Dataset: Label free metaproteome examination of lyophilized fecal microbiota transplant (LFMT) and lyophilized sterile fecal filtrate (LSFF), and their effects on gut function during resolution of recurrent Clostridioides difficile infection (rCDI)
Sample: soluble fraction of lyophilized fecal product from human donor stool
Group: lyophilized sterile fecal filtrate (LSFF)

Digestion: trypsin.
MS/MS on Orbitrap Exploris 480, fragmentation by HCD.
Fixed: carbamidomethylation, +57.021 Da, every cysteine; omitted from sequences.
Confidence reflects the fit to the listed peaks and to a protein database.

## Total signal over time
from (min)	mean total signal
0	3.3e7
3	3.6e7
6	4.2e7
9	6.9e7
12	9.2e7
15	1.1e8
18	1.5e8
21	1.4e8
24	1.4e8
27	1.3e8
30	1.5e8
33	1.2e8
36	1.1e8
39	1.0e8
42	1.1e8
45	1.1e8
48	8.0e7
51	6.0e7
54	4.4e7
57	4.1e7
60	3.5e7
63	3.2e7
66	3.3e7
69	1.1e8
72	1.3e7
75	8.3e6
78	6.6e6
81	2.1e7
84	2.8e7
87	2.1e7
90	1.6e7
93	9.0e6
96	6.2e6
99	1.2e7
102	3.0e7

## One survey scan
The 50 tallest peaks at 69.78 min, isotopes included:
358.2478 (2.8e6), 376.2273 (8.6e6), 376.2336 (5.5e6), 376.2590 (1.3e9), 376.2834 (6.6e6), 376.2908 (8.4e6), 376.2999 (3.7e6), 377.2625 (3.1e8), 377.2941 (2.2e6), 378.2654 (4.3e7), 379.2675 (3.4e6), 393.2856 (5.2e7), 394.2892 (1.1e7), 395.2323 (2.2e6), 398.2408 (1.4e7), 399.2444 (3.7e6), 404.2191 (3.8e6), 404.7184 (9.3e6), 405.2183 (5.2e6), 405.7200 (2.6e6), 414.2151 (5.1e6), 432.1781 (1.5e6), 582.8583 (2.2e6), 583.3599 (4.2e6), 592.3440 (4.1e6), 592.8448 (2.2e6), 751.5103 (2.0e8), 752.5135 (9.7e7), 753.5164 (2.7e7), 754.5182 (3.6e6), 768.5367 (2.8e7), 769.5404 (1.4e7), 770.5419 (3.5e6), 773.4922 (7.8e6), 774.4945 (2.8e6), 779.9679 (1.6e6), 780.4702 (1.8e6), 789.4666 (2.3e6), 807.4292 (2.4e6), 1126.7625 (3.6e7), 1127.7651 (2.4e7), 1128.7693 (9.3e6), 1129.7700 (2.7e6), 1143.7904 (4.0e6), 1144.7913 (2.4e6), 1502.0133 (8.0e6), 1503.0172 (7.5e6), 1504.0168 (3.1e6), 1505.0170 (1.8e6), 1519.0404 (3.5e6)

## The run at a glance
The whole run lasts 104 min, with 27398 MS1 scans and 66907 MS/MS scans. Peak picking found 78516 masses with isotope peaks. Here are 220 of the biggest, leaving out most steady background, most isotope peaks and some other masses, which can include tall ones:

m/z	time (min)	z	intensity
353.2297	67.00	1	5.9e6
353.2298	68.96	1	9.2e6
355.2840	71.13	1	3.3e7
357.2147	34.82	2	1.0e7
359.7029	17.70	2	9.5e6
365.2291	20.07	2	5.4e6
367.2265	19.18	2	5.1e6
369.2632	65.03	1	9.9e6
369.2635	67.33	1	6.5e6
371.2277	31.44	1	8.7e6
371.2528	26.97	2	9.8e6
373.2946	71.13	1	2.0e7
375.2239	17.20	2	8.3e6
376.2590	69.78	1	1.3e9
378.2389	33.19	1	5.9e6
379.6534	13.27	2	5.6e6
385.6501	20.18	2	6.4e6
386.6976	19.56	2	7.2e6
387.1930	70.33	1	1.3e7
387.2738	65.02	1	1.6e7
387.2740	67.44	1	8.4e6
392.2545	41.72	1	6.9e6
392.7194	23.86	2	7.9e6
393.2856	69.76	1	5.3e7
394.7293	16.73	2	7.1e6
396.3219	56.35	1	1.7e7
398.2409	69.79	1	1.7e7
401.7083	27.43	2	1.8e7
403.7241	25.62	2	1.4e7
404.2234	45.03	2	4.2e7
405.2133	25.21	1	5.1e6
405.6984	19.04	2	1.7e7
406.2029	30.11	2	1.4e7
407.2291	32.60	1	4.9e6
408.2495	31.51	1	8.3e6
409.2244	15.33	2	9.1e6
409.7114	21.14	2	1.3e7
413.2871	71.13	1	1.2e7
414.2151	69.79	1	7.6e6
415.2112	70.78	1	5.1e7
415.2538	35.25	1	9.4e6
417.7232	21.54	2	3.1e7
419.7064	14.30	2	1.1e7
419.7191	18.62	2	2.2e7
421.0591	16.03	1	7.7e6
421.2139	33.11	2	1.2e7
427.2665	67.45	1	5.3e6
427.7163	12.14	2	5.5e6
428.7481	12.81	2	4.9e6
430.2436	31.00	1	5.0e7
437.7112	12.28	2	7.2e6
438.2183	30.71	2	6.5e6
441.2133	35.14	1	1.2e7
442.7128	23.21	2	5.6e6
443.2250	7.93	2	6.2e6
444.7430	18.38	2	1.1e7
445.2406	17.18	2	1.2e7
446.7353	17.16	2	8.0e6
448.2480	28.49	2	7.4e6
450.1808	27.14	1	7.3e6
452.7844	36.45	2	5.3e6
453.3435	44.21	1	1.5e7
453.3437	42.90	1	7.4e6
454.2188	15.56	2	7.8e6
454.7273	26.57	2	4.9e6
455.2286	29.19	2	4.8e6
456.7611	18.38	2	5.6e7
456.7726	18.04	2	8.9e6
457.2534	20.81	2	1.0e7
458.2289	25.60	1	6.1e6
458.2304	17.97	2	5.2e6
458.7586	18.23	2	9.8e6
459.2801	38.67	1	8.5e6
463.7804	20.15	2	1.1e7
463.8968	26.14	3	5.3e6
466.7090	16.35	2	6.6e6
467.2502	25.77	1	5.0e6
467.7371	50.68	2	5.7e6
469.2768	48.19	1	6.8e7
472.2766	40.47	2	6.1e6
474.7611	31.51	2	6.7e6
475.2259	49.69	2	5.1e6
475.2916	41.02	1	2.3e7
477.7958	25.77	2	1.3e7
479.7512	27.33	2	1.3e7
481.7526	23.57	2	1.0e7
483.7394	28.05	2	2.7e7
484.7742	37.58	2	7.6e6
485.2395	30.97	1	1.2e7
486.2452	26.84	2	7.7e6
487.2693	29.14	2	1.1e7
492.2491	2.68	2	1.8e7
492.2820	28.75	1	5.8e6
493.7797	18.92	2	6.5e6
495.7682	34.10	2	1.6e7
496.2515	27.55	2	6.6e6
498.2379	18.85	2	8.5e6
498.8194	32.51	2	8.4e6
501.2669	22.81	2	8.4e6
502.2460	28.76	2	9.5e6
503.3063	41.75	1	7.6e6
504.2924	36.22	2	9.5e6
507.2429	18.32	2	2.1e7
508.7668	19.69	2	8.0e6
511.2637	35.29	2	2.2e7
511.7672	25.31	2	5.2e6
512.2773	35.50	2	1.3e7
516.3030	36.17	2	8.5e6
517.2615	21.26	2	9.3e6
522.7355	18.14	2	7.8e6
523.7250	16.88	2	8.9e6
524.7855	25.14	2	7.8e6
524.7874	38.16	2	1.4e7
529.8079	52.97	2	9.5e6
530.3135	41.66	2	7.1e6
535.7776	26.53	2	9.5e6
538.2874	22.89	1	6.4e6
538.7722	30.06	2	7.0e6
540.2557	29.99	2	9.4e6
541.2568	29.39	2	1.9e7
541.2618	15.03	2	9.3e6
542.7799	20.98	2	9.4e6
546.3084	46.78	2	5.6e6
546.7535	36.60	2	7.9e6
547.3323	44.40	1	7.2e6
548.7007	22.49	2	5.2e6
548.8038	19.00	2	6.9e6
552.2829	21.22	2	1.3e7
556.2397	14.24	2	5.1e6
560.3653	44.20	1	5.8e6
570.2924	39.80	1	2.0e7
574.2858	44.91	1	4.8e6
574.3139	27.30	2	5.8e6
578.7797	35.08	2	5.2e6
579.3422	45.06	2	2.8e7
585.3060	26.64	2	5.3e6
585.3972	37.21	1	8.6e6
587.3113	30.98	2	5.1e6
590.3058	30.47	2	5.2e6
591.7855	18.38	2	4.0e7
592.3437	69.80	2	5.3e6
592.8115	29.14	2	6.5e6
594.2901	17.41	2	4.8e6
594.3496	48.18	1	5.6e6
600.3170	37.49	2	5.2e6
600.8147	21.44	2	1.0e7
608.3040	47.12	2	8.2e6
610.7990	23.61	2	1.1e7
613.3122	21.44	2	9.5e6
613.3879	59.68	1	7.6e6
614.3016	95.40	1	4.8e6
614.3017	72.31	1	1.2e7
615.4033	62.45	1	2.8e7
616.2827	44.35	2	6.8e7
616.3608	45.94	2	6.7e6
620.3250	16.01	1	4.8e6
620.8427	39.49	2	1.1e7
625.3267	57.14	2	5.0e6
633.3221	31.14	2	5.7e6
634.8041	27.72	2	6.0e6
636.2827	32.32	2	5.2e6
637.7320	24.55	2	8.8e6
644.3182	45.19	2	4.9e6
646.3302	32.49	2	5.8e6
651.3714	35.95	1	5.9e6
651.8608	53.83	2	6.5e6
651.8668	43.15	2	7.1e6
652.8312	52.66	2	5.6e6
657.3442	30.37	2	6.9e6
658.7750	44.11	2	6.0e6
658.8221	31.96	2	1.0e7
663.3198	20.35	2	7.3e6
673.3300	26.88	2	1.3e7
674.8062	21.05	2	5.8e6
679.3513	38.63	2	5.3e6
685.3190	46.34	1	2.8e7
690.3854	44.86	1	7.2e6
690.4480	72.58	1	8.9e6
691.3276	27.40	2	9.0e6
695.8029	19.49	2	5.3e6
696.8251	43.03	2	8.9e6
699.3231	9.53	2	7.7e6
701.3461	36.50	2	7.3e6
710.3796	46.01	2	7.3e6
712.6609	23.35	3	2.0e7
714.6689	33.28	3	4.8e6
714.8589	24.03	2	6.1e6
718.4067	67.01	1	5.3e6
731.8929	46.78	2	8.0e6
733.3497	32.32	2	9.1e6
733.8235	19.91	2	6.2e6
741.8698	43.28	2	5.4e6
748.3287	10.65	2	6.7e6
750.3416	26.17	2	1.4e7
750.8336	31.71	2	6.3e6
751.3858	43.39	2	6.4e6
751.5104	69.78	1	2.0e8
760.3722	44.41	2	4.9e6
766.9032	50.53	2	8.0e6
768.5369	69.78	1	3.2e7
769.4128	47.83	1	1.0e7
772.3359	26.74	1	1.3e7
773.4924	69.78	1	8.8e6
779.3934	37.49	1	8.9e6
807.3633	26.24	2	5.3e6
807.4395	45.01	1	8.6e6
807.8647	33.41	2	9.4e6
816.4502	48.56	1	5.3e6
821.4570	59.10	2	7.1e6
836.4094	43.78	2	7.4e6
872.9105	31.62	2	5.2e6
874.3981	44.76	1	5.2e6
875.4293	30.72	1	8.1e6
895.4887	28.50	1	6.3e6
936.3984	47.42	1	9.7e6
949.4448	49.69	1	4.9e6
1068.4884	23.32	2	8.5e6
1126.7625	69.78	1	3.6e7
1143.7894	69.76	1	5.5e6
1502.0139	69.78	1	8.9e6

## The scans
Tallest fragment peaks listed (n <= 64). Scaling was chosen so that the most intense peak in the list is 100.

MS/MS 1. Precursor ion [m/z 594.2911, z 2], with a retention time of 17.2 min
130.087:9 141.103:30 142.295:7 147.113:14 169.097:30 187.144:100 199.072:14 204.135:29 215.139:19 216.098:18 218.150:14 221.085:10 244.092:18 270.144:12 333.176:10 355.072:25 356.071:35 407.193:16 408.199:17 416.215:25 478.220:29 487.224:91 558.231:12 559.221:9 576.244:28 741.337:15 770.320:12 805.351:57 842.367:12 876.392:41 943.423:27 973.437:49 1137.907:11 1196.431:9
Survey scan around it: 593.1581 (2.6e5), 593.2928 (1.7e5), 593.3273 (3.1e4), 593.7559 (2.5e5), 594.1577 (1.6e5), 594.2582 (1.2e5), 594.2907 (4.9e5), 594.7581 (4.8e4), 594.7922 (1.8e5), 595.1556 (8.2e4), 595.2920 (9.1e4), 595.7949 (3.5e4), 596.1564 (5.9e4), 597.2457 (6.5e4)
Fragment annotation:
- y1, 147.113
- y2, 204.135
- y4, 416.215
- y5, 576.244
- y7, 805.351
- y8, 876.392
- y9, 973.437
- y9++, 487.224
- b2, 215.139
- y1-NH3, 130.087
- y5-H2O, 558.231
- y5-NH3, 559.221
- y9-H2O++, 478.220
- a2, 187.144
- internal-PA-CO, 141.103
- internal-PA, 169.097
- internal-PAT, 270.144
What it could be:
- TLPATQCPDGK, 0.99

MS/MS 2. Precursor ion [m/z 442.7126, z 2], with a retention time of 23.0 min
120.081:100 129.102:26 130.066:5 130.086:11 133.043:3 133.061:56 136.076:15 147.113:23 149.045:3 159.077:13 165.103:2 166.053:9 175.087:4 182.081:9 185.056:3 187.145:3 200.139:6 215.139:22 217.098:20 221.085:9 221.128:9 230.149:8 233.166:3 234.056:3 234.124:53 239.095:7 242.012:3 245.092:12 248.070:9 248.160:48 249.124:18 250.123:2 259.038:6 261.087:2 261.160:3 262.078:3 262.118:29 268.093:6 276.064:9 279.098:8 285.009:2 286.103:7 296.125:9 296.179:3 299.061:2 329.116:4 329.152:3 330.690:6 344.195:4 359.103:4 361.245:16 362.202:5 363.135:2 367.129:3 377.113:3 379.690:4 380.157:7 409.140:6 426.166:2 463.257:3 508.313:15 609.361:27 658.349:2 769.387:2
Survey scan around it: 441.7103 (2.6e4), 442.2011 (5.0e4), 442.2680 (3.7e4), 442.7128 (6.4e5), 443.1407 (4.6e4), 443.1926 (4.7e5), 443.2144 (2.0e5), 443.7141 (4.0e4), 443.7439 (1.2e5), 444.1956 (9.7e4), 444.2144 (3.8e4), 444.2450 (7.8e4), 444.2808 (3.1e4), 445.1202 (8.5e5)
Fragment annotation:
- y1, 147.113
- y2, 248.160
- y3, 361.245
- y4, 508.313
- y5, 609.361
- y6, 769.387
- b2, 276.064
- b3, 377.113
- y1-H2O, 129.102
- y1-NH3, 130.086
- y2-H2O, 230.149
- y5-H2O++, 296.179
- b3-H2O, 359.103
- a2, 248.070
- internal-TFIT, 463.257
- imm F, 120.081
- imm C(cam), 133.043
What it could be:
- DCTFITK, 0.99

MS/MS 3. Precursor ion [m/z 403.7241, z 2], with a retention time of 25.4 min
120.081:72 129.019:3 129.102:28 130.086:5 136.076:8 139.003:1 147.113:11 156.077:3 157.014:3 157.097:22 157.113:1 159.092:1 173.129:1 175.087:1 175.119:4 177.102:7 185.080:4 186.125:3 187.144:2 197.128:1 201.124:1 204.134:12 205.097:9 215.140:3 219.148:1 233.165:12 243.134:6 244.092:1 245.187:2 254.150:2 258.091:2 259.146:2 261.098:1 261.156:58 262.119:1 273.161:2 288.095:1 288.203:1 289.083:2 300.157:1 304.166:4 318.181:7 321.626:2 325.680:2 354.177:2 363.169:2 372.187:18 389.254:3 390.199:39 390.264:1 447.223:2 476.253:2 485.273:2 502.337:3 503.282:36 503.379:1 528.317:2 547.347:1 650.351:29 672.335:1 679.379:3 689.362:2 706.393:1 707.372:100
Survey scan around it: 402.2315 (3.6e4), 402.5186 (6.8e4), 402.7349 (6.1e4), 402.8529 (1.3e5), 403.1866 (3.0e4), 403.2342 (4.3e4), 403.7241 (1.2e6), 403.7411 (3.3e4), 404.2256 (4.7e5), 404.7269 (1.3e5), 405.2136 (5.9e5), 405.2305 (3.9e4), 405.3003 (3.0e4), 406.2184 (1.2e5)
Fragment annotation:
- y1, 147.113
- y2, 204.134
- y3, 261.156
- y4, 390.199
- y5, 503.282
- y6, 650.351
- y6++, 325.680
- y7, 707.372
- b2, 157.097
- b3, 304.166
- y1-NH3, 130.086
- y2-H2O, 186.125
- y4-H2O, 372.187
- y5-H2O, 485.273
- y7-H2O, 689.362
- a2, 129.102
- internal-GF-CO, 177.102
- internal-GF, 205.097
- internal-LE-CO, 215.140
- internal-LE, 243.134
- internal-EGG, 244.092
- internal-LEG, 300.157
- internal-GFL, 318.181
- internal-GFLE, 447.223
- imm F, 120.081
What it could be:
- VGFLEGGK, 0.99

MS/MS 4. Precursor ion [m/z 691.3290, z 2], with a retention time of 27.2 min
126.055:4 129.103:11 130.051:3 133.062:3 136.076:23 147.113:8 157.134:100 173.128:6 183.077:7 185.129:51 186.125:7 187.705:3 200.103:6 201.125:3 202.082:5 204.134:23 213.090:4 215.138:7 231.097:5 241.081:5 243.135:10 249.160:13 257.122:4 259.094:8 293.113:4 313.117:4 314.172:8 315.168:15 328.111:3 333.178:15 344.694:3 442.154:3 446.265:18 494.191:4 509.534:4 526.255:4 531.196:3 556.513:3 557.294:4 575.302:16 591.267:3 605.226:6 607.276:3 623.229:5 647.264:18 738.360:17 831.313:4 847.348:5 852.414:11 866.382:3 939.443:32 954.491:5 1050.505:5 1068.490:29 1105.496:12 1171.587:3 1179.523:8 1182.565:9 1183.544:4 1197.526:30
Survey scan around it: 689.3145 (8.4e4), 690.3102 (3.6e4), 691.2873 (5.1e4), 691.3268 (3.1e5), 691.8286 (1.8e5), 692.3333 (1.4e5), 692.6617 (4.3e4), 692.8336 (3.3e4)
Fragment annotation:
- y1, 147.113
- y2, 204.134
- y3, 333.178
- y4, 446.265
- y5, 575.302
- y6, 738.360
- y7, 852.414
- y8, 939.443
- y9, 1068.490
- y10, 1197.526
- b2, 185.129
- b3, 314.172
- y1-H2O, 129.103
- y2-H2O, 186.125
- y3-H2O, 315.168
- y5-H2O, 557.294
- y10-H2O, 1179.523
- a2, 157.134
- internal-SN, 202.082
- internal-LE-CO, 215.138
- internal-EE-CO, 231.097
- internal-EE-H2O, 241.081
- internal-LE, 243.135
- internal-EE, 259.094
- internal-YE, 293.113
- internal-ESNY, 494.191
- imm Y, 136.076
What it could be:
- ALEESNYELEGK, 0.99

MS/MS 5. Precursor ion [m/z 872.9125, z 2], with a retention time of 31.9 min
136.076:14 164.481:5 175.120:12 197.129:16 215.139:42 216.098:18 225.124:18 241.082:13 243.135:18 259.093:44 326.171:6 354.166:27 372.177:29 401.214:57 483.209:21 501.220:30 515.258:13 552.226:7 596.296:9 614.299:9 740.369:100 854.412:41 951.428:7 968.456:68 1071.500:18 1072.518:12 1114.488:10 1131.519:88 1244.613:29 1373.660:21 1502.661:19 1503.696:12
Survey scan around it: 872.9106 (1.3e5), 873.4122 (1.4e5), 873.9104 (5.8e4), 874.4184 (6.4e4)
Fragment annotation:
- y1, 175.120
- y3, 401.214
- y4, 515.258
- y6, 740.369
- y7, 854.412
- y8, 968.456
- y9, 1131.519
- y10, 1244.613
- b2, 243.135
- b3, 372.177
- b4, 501.220
- b5, 614.299
- y8-NH3, 951.428
- y9-NH3, 1114.488
- b2-H2O, 225.124
- b3-H2O, 354.166
- b4-H2O, 483.209
- b5-H2O, 596.296
- a2, 215.139
- internal-EE-H2O, 241.082
- internal-EE, 259.093
- imm Y, 136.076
What it could be:
- EIEELYNNPQNPER, 0.99

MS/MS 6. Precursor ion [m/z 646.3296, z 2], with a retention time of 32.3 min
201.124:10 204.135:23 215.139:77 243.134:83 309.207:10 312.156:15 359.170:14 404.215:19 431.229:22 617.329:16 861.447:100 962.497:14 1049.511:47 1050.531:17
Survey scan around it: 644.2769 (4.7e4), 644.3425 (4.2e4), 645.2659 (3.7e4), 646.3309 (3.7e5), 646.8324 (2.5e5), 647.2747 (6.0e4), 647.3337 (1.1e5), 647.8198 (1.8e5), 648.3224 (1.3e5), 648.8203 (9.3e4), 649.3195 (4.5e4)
Fragment annotation:
- y2, 204.135
- y4, 404.215
- y6, 617.329
- y8, 861.447
- y8++, 431.229
- y9, 962.497
- b2, 243.134
- b3-H2O, 312.156
- a2, 215.139
- internal-PFN, 359.170
What it could be:
- IESTPFNVAEGK, 0.99

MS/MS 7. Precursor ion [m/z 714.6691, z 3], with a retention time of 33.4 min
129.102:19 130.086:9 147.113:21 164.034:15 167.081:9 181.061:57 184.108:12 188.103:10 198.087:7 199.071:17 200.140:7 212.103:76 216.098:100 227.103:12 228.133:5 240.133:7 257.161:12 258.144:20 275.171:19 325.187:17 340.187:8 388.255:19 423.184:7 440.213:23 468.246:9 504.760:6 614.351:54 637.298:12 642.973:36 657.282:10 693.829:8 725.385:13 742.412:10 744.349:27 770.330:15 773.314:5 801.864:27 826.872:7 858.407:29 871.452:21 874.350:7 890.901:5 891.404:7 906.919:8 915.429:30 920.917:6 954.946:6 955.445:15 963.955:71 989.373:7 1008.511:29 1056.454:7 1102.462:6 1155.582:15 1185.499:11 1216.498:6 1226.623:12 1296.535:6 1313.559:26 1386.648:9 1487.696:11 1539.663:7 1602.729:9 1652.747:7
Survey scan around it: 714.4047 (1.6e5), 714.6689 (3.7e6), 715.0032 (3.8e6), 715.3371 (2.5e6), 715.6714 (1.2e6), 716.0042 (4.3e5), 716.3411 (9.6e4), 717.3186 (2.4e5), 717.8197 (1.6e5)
Fragment annotation:
- y1, 147.113
- y2, 275.171
- y3, 388.255
- y5, 614.351
- y6, 742.412
- y7, 871.452
- y8, 1008.511
- y8++, 504.760
- y9, 1155.582
- y10, 1226.623
- y11, 1386.648
- y11++, 693.829
- y12, 1487.696
- y12++, 744.349
- y13, 1602.729
- y13++, 801.864
- y14++, 858.407
- y15++, 915.429
- y16++, 963.955
- y16+++, 642.973
- b2, 216.098
- y1-H2O, 129.102
- y1-NH3, 130.086
- y2-H2O, 257.161
- y2-NH3, 258.144
- y6-NH3, 725.385
- y15-NH3++, 906.919
- y16-H2O++, 954.946
- y16-NH3++, 955.445
- b2-H2O, 198.087
- b2-NH3, 199.071
- b6-H2O, 637.298
- a2, 188.103
- internal-PN-CO, 184.108
- internal-NL-CO, 200.140
- internal-PN, 212.103
- internal-PE, 227.103
- internal-NL, 228.133
- internal-PNL, 325.187
- internal-PEL, 340.187
- internal-PNLD, 440.213
- internal-QPEL, 468.246
What it could be:
- SQPNLDTCAFHEQPELQK, 0.99

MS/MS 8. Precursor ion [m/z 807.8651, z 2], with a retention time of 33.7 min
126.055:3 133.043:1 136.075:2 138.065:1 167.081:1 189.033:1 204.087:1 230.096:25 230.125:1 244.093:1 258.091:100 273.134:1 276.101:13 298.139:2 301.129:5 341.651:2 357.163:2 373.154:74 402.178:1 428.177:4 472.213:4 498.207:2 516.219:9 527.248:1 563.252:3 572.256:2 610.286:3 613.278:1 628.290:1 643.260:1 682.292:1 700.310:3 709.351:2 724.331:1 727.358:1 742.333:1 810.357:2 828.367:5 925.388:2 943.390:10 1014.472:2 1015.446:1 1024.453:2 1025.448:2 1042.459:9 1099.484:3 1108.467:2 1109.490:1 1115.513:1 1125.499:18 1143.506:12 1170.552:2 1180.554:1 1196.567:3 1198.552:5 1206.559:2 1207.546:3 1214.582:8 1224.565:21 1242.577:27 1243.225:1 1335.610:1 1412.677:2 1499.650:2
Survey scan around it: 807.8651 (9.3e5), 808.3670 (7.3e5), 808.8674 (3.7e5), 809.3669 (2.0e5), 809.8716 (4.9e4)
Fragment annotation:
- y2, 276.101
- y3, 373.154
- b2, 301.129
- b3, 402.178
- b4, 516.219
- b5, 613.278
- b6, 700.310
- b7, 828.367
- b8, 943.390
- b9, 1042.459
- b10, 1143.506
- b10++, 572.256
- b11, 1242.577
- b13, 1499.650
- y2-H2O, 258.091
- b4-H2O, 498.207
- b6-H2O, 682.292
- b7-H2O, 810.357
- b8-H2O, 925.388
- b9-H2O, 1024.453
- b10-H2O, 1125.499
- b10-H2O++, 563.252
- b11-H2O, 1224.565
- a2, 273.134
- a10, 1115.513
- a11, 1214.582
- internal-QD, 244.093
- internal-PSQD, 428.177
- internal-PSQDV, 527.248
- internal-PSQDVT, 628.290
- imm C(cam), 133.043
- imm Y, 136.075
- b9-H2O isotope, 1025.448
What it could be:
- HYTNPSQDVTVPCP, 0.99

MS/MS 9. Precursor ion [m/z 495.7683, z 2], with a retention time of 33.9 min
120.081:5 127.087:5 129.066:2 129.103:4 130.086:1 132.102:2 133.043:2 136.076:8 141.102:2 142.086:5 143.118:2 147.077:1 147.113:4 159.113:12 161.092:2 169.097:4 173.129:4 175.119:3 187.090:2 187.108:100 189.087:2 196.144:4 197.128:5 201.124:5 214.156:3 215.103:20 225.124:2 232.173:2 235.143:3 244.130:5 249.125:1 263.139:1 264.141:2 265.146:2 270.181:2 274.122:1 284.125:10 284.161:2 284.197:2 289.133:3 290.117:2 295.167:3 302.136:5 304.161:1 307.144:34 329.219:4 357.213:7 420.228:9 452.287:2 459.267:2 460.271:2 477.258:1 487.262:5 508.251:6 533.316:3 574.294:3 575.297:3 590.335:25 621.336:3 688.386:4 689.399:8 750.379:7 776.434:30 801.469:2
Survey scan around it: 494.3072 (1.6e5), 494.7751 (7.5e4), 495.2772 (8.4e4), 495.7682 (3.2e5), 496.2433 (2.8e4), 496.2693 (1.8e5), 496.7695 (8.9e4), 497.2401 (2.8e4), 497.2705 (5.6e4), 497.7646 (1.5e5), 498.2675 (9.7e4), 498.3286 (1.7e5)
Fragment annotation:
- y1, 147.113
- y2, 307.144
- y3, 420.228
- y4, 533.316
- y5, 590.335
- y6, 689.399
- y7, 776.434
- b2, 215.103
- b3, 302.136
- y1-H2O, 129.103
- y1-NH3, 130.086
- y2-H2O, 289.133
- y2-NH3, 290.117
- b3-H2O, 284.125
- a2, 187.108
- internal-SVG, 244.130
- internal-VGL, 270.181
- internal-IC, 274.122
- internal-GLI, 284.197
- internal-SVGL, 357.213
- imm C(cam), 133.043
What it could be:
- DVSVGLICK, 0.99

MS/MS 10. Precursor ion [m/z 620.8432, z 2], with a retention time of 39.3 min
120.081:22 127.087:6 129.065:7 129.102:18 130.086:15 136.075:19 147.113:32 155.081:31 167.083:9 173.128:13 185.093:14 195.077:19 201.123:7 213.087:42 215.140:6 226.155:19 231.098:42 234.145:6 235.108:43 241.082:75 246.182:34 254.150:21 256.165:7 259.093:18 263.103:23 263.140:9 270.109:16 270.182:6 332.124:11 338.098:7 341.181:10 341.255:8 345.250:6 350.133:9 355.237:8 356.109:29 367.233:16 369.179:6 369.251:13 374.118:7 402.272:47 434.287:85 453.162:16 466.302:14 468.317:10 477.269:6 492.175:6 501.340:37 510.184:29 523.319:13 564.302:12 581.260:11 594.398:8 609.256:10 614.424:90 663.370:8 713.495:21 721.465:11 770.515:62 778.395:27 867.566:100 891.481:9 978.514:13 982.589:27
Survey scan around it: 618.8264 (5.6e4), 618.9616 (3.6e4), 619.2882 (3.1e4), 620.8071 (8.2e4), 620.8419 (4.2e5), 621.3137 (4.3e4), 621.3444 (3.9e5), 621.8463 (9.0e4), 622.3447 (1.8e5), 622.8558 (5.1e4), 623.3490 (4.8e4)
Fragment annotation:
- y1, 147.113
- y2, 246.182
- y3, 345.250
- y4, 402.272
- y5, 501.340
- y6, 614.424
- y7, 713.495
- y8, 770.515
- y9, 867.566
- y9++, 434.287
- y10, 982.589
- b2, 259.093
- b3, 374.118
- y1-H2O, 129.102
- y1-NH3, 130.086
- b2-H2O, 241.082
- b3-H2O, 356.109
- b4-H2O, 453.162
- b5-H2O, 510.184
- b6-H2O, 609.256
- a2, 231.098
- internal-PG-CO, 127.087
- internal-PG, 155.081
- internal-DP-CO, 185.093
- internal-DP, 213.087
- internal-PGV, 254.150
- internal-VGV, 256.165
- internal-DPG, 270.109
- internal-GVL, 270.182
- internal-VGVV, 355.237
- internal-PGVL, 367.233
- internal-DPGV, 369.179
- internal-GVLV, 369.251
- internal-PGVLV, 466.302
What it could be:
- EEDPGVLVGVVK, 0.99

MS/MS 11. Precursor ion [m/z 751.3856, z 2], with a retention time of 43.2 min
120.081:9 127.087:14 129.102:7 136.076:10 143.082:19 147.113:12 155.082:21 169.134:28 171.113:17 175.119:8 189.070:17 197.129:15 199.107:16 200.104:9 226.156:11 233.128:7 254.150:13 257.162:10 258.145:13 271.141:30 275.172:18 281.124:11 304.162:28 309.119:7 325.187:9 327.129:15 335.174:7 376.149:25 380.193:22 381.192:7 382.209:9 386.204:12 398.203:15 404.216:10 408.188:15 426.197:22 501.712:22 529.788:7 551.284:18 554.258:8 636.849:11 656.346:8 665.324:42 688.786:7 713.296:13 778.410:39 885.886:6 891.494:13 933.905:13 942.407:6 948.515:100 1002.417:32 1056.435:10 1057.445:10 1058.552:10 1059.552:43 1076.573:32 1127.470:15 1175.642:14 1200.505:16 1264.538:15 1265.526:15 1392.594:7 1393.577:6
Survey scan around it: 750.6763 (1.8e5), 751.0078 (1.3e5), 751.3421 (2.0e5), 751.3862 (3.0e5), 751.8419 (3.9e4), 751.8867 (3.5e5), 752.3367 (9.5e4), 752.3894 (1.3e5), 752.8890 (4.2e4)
Fragment annotation:
- y1, 147.113
- y2, 275.172
- y3, 404.216
- y4, 551.284
- y5, 665.324
- y6, 778.410
- y7, 891.494
- y8, 948.515
- y9, 1076.573
- y10, 1175.642
- y11++, 636.849
- b4, 327.129
- b5, 426.197
- b6, 554.258
- y1-H2O, 129.102
- y2-H2O, 257.162
- y2-NH3, 258.145
- y3-H2O, 386.204
- y9-H2O, 1058.552
- y9-NH3, 1059.552
- y9-H2O++, 529.788
- b4-H2O, 309.119
- b5-H2O, 408.188
- a5, 398.203
- internal-GP-CO, 127.087
- internal-GP, 155.082
- internal-PV-CO, 169.134
- internal-GI, 171.113
- internal-PV, 197.129
- internal-GPV, 254.150
- internal-PVQ, 325.187
- internal-GPVQ, 382.209
- imm F, 120.081
What it could be:
- GDGPVQGIINFEQK, 0.99

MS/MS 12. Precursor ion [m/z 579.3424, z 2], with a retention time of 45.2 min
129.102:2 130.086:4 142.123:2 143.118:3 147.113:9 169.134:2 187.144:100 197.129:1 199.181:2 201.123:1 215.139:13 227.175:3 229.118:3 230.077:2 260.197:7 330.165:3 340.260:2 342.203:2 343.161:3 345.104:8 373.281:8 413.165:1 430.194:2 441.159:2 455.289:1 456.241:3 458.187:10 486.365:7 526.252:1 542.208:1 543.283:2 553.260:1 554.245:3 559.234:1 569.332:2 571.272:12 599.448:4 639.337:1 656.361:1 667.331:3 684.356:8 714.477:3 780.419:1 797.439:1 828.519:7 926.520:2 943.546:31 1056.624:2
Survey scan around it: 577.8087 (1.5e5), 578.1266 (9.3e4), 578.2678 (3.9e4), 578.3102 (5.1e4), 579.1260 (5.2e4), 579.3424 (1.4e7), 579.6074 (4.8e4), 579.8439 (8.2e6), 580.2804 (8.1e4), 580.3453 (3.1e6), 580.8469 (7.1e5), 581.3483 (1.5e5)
Fragment annotation:
- y1, 147.113
- y2, 260.197
- y3, 373.281
- y4, 486.365
- y5, 599.448
- y6, 714.477
- y7, 828.519
- y8, 943.546
- y9, 1056.624
- b2, 215.139
- b3, 330.165
- b5, 559.234
- y1-H2O, 129.102
- y1-NH3, 130.086
- y8-NH3, 926.520
- b2-H2O, 197.129
- b5-NH3, 542.208
- a2, 187.144
- internal-IL-CO, 199.181
- internal-LD-CO, 201.123
- internal-IL, 227.175
- internal-LD, 229.118
- internal-DN, 230.077
- internal-ILL, 340.260
- internal-DIL, 342.203
- internal-LDN, 343.161
- internal-DND, 345.104
- internal-DILL, 455.289
- internal-LDND, 458.187
What it could be:
- TLDNDILLIK, 0.99

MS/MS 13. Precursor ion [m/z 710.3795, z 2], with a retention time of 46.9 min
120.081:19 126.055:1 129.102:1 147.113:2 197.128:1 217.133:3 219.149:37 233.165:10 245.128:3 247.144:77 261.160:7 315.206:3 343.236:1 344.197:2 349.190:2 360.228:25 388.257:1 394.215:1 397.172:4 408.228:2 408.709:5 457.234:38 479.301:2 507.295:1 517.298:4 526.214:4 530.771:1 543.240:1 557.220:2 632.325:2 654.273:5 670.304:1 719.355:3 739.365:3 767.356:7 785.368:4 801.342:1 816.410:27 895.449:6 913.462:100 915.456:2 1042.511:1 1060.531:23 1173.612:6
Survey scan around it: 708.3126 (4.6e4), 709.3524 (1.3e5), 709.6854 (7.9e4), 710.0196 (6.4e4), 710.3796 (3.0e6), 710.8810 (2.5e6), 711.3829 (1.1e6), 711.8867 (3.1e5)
Fragment annotation:
- y1, 147.113
- y3, 388.257
- y4, 517.298
- y5, 632.325
- y6, 719.355
- y7, 816.410
- y7++, 408.709
- y8, 913.462
- y8++, 457.234
- y9, 1060.531
- y9++, 530.771
- y10, 1173.612
- b2, 247.144
- b3, 360.228
- b4, 507.295
- y1-H2O, 129.102
- y8-H2O, 895.449
- y9-H2O, 1042.511
- a2, 219.149
- a4, 479.301
- internal-FP-CO, 217.133
- internal-FI-CO, 233.165
- internal-FP, 245.128
- internal-FI, 261.160
- internal-PPSD, 397.172
- internal-FIF, 408.228
- internal-PPSDE, 526.214
- internal-PSDEQ, 557.220
- internal-PPSDEQ, 654.273
- internal-PSDEQL, 670.304
- imm F, 120.081
What it could be:
- VFIFPPSDEQLK, 0.99

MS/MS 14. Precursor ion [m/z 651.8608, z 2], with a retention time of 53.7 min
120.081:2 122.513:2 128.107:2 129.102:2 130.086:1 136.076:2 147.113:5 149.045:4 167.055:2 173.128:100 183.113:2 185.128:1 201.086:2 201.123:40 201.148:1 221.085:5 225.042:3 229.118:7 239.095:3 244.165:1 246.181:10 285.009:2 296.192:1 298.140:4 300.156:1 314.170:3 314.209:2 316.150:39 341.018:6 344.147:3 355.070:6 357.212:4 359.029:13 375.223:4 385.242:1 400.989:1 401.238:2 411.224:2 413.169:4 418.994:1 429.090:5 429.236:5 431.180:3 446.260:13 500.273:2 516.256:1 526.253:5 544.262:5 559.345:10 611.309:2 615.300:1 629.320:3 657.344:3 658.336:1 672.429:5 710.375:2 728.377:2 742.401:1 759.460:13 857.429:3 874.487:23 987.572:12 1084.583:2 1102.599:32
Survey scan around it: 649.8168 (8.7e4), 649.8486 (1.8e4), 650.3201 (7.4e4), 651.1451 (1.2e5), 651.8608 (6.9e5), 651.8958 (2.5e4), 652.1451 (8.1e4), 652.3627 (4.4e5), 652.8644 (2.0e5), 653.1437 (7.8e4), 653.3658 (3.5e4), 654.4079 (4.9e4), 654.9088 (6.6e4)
Fragment annotation:
- y1, 147.113
- y2, 246.181
- y3, 375.223
- y4, 446.260
- y5, 559.345
- y6, 672.429
- y7, 759.460
- y8, 874.487
- y9, 987.572
- y10, 1102.599
- b2, 201.123
- b3, 316.150
- b4, 429.236
- b5, 544.262
- y1-H2O, 129.102
- y1-NH3, 130.086
- y3-H2O, 357.212
- y10-H2O, 1084.583
- b2-H2O, 183.113
- b3-H2O, 298.140
- b4-H2O, 411.224
- b5-H2O, 526.253
- a2, 173.128
- a4, 401.238
- internal-IA, 185.128
- internal-AE, 201.086
- internal-LD, 229.118
- internal-AEV, 300.156
- internal-IAE, 314.170
- internal-SII, 314.209
- internal-DLD, 344.147
- internal-SIIA, 385.242
- internal-DLDS, 431.180
What it could be:
- SLDLDSIIAEVK, 0.99

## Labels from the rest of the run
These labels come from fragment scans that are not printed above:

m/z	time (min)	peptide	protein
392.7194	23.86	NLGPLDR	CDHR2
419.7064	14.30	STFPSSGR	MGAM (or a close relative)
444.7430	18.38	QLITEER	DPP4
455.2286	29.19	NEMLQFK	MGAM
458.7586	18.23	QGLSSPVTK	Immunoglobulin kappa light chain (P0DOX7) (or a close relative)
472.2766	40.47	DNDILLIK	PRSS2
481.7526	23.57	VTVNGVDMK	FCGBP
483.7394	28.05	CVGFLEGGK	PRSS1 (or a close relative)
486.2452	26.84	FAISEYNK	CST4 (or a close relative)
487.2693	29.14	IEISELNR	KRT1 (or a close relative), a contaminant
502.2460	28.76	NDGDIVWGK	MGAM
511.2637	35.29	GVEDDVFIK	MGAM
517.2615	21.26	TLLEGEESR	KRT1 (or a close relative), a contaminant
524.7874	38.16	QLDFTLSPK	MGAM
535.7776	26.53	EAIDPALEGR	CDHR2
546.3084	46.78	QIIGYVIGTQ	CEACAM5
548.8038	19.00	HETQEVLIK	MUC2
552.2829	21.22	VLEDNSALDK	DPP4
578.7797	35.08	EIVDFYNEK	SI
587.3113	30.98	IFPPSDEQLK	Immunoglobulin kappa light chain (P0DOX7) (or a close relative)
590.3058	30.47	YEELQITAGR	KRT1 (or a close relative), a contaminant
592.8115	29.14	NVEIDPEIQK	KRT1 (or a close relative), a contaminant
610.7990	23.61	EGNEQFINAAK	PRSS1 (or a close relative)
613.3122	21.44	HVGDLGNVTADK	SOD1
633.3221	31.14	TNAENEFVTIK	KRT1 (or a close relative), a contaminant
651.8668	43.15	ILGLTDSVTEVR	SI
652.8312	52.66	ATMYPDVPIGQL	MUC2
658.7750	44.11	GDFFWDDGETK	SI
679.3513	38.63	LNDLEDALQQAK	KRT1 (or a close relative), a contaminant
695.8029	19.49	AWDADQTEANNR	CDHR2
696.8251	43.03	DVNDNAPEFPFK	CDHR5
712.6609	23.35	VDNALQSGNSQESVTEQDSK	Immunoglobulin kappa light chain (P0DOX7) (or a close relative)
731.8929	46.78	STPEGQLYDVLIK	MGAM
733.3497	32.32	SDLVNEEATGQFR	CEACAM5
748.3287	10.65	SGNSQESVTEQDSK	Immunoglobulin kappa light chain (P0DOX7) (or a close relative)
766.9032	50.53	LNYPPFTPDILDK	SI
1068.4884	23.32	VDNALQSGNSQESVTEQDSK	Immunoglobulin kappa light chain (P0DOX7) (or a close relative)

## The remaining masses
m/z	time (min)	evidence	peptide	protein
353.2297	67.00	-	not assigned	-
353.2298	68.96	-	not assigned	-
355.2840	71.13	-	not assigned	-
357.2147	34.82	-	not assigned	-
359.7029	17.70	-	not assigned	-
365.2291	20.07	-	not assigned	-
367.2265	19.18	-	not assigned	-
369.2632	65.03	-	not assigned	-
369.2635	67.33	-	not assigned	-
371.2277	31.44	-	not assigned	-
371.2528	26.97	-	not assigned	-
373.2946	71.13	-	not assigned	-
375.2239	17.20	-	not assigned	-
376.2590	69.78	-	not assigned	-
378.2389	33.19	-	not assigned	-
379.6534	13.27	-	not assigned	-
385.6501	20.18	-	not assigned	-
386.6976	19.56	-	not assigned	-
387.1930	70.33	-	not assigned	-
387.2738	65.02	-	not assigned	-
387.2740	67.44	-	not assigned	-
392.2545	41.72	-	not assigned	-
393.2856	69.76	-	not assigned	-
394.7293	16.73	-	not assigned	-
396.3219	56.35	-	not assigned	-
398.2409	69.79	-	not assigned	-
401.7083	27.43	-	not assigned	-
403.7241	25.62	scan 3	VGFLEGGK	PRSS1 (or a close relative)
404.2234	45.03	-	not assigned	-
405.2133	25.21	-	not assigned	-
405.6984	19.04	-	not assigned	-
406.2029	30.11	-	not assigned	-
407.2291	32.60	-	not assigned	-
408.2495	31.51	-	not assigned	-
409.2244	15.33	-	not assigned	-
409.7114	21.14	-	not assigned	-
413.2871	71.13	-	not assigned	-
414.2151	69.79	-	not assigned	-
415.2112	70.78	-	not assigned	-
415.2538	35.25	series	probably an ethoxylated polymer, in a series 44.026 Da apart in neutral mass	-
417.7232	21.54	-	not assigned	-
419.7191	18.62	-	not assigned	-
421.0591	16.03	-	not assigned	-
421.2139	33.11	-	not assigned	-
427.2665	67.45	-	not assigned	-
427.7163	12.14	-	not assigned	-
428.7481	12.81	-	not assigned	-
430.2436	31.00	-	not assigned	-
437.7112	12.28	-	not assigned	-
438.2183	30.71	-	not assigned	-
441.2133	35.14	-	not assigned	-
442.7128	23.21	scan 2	DCTFITK	DPP4
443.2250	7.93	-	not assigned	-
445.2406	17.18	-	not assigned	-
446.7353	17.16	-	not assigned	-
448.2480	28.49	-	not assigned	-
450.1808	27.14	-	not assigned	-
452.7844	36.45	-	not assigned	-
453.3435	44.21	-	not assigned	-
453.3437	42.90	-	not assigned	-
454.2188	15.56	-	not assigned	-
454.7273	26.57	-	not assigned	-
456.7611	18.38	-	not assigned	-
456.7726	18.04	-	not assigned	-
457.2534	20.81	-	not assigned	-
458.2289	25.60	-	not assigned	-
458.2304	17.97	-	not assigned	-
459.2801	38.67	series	probably an ethoxylated polymer, in a series 44.026 Da apart in neutral mass	-
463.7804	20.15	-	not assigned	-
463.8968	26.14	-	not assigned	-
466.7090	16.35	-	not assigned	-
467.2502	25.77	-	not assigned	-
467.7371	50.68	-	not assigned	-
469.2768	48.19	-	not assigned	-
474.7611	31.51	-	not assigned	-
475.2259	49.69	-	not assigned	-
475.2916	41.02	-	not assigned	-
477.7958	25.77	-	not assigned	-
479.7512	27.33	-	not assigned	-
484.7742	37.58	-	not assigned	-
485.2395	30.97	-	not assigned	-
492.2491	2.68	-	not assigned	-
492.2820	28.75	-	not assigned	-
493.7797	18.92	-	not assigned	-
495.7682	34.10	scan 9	DVSVGLICK	MUC2
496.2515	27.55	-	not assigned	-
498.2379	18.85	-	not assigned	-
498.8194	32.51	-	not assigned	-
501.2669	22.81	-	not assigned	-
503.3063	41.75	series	probably an ethoxylated polymer, in a series 44.026 Da apart in neutral mass	-
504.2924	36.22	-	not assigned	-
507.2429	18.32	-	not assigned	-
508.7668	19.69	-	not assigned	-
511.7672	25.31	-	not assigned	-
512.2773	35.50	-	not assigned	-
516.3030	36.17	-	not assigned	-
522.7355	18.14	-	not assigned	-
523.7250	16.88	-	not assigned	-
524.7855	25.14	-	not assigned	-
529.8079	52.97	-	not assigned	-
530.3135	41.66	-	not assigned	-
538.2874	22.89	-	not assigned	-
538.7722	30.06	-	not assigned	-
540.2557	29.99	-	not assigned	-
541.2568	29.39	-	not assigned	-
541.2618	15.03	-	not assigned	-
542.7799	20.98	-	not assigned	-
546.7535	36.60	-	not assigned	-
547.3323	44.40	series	probably an ethoxylated polymer, in a series 44.026 Da apart in neutral mass	-
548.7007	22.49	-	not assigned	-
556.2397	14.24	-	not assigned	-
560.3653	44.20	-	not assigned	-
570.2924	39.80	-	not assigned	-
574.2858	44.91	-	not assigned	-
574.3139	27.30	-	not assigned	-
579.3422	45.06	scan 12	TLDNDILLIK	PRSS2
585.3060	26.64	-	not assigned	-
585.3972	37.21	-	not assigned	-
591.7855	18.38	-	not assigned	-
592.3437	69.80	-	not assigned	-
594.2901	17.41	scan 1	TLPATQCPDGK	Immunoglobulin alpha-2 heavy chain (P0DOX2) (or a close relative)
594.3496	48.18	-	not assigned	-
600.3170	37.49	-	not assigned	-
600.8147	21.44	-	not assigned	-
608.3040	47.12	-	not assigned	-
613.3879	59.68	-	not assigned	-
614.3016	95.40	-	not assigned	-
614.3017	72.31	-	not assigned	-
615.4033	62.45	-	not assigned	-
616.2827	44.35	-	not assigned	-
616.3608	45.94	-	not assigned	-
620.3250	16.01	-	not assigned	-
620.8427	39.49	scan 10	EEDPGVLVGVVK	CDHR2
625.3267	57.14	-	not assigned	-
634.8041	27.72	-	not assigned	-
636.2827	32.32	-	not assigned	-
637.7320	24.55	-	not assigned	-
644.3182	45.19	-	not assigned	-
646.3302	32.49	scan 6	IESTPFNVAEGK	CEACAM5 (or a close relative)
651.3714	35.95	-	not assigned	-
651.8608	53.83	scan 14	SLDLDSIIAEVK	KRT1 (or a close relative), a contaminant
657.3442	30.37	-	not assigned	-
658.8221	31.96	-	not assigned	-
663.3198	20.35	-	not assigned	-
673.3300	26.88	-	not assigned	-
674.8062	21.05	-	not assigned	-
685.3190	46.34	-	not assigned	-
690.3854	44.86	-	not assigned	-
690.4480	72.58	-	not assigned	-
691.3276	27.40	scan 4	ALEESNYELEGK	KRT10 (or a close relative), a contaminant
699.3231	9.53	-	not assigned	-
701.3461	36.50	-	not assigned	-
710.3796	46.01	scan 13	VFIFPPSDEQLK	Immunoglobulin kappa light chain (P0DOX7) (or a close relative)
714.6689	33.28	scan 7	SQPNLDTCAFHEQPELQK	CST4 (or a close relative)
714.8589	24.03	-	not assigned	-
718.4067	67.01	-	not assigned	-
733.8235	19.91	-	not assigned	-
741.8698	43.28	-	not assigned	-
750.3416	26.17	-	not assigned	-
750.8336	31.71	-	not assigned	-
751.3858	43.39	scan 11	GDGPVQGIINFEQK	SOD1
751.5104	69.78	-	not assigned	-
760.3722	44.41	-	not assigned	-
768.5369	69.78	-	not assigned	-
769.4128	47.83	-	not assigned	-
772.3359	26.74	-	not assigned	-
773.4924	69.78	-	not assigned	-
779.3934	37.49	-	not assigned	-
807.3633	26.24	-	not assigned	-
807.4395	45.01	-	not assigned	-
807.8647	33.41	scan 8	HYTNPSQDVTVPCP	IGHA1
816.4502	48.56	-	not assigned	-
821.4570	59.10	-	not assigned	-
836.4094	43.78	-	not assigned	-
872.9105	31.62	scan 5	EIEELYNNPQNPER	MGAM
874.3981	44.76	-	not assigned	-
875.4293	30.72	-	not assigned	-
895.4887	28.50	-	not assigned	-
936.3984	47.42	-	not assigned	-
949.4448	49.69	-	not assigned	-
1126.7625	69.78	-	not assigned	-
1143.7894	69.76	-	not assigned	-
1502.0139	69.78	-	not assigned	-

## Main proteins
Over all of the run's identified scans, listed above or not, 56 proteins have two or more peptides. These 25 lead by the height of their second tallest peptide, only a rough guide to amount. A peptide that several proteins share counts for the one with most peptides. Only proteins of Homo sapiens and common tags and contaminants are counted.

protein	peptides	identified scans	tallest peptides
Maltase-glucoamylase (MGAM, O43451)	92	177	2.2e7 1.4e7 1.1e7
Serine protease 1 (PRSS1, P07477)	20	36	2.7e7 1.4e7 1.1e7
Dipeptidyl peptidase 4 (DPP4, P27487)	37	69	1.3e7 1.1e7 5.6e6
Immunoglobulin kappa light chain (P0DOX7) (or a close relative)	19	67	2.0e7 9.8e6 7.3e6
Cadherin-related family member 2 (CDHR2, Q9BYE9)	40	73	1.1e7 9.5e6 7.9e6
Keratin, type II cytoskeletal 1 (KRT1, P04264), a common contaminant	44	96	1.1e7 9.3e6 6.5e6
Sucrase-isomaltase, intestinal (SI, P14410)	77	140	8.0e6 7.1e6 6.0e6
Mucin-2 (MUC2, Q02817)	18	32	1.6e7 6.9e6 5.6e6
Superoxide dismutase [Cu-Zn] (SOD1, P00441)	15	34	9.5e6 6.4e6 4.3e6
Trypsin-2 (PRSS2, P07478)	8	16	2.8e7 6.1e6 3.8e6
Cell adhesion molecule CEACAM5 (CEACAM5, P06731)	14	30	9.1e6 5.8e6 5.6e6
Cystatin-S (CST4, P01036)	22	48	7.7e6 4.8e6 4.5e6
Keratin, type I cytoskeletal 10 (KRT10, P13645), a common contaminant	40	69	9.0e6 4.4e6 4.4e6
Keratin, type II cytoskeletal 2 epidermal (KRT2, P35908), a common contaminant	21	36	5.1e6 3.7e6 2.5e6
IgGFc-binding protein (FCGBP, Q9Y6R7)	49	90	1.0e7 3.4e6 2.1e6
Cadherin-related family member 5 (CDHR5, Q9HBB8)	12	20	8.9e6 2.6e6 1.8e6
Protease 1 (P15636, Achromobacter lyticus), a common contaminant	5	12	2.8e6 2.5e6 7.5e5
Mucin-5B (MUC5B, Q9HC84)	6	8	3.0e6 2.4e6 4.0e5
Alpha-1-antitrypsin (SERPINA1, P01009)	23	37	3.7e6 2.3e6 1.7e6
Keratin, type I cytoskeletal 9 (KRT9, P35527), a common contaminant	11	17	2.1e6 2.1e6 1.9e6
Aminopeptidase N (ANPEP, P15144)	24	36	2.8e6 1.9e6 1.2e6
Immunoglobulin heavy constant alpha 1 (IGHA1, P01876)	2	7	9.4e6 1.9e6
Immunoglobulin heavy variable 4-34 (IGHV4-34, P06331) (or a close relative)	6	8	2.1e6 1.8e6 8.1e5
Glyceraldehyde-3-phosphate dehydrogenase (GAPDH, P04406)	7	15	1.9e6 1.5e6 6.2e5
Meprin A subunit beta (MEP1B, Q16820)	13	18	2.7e6 1.3e6 7.4e5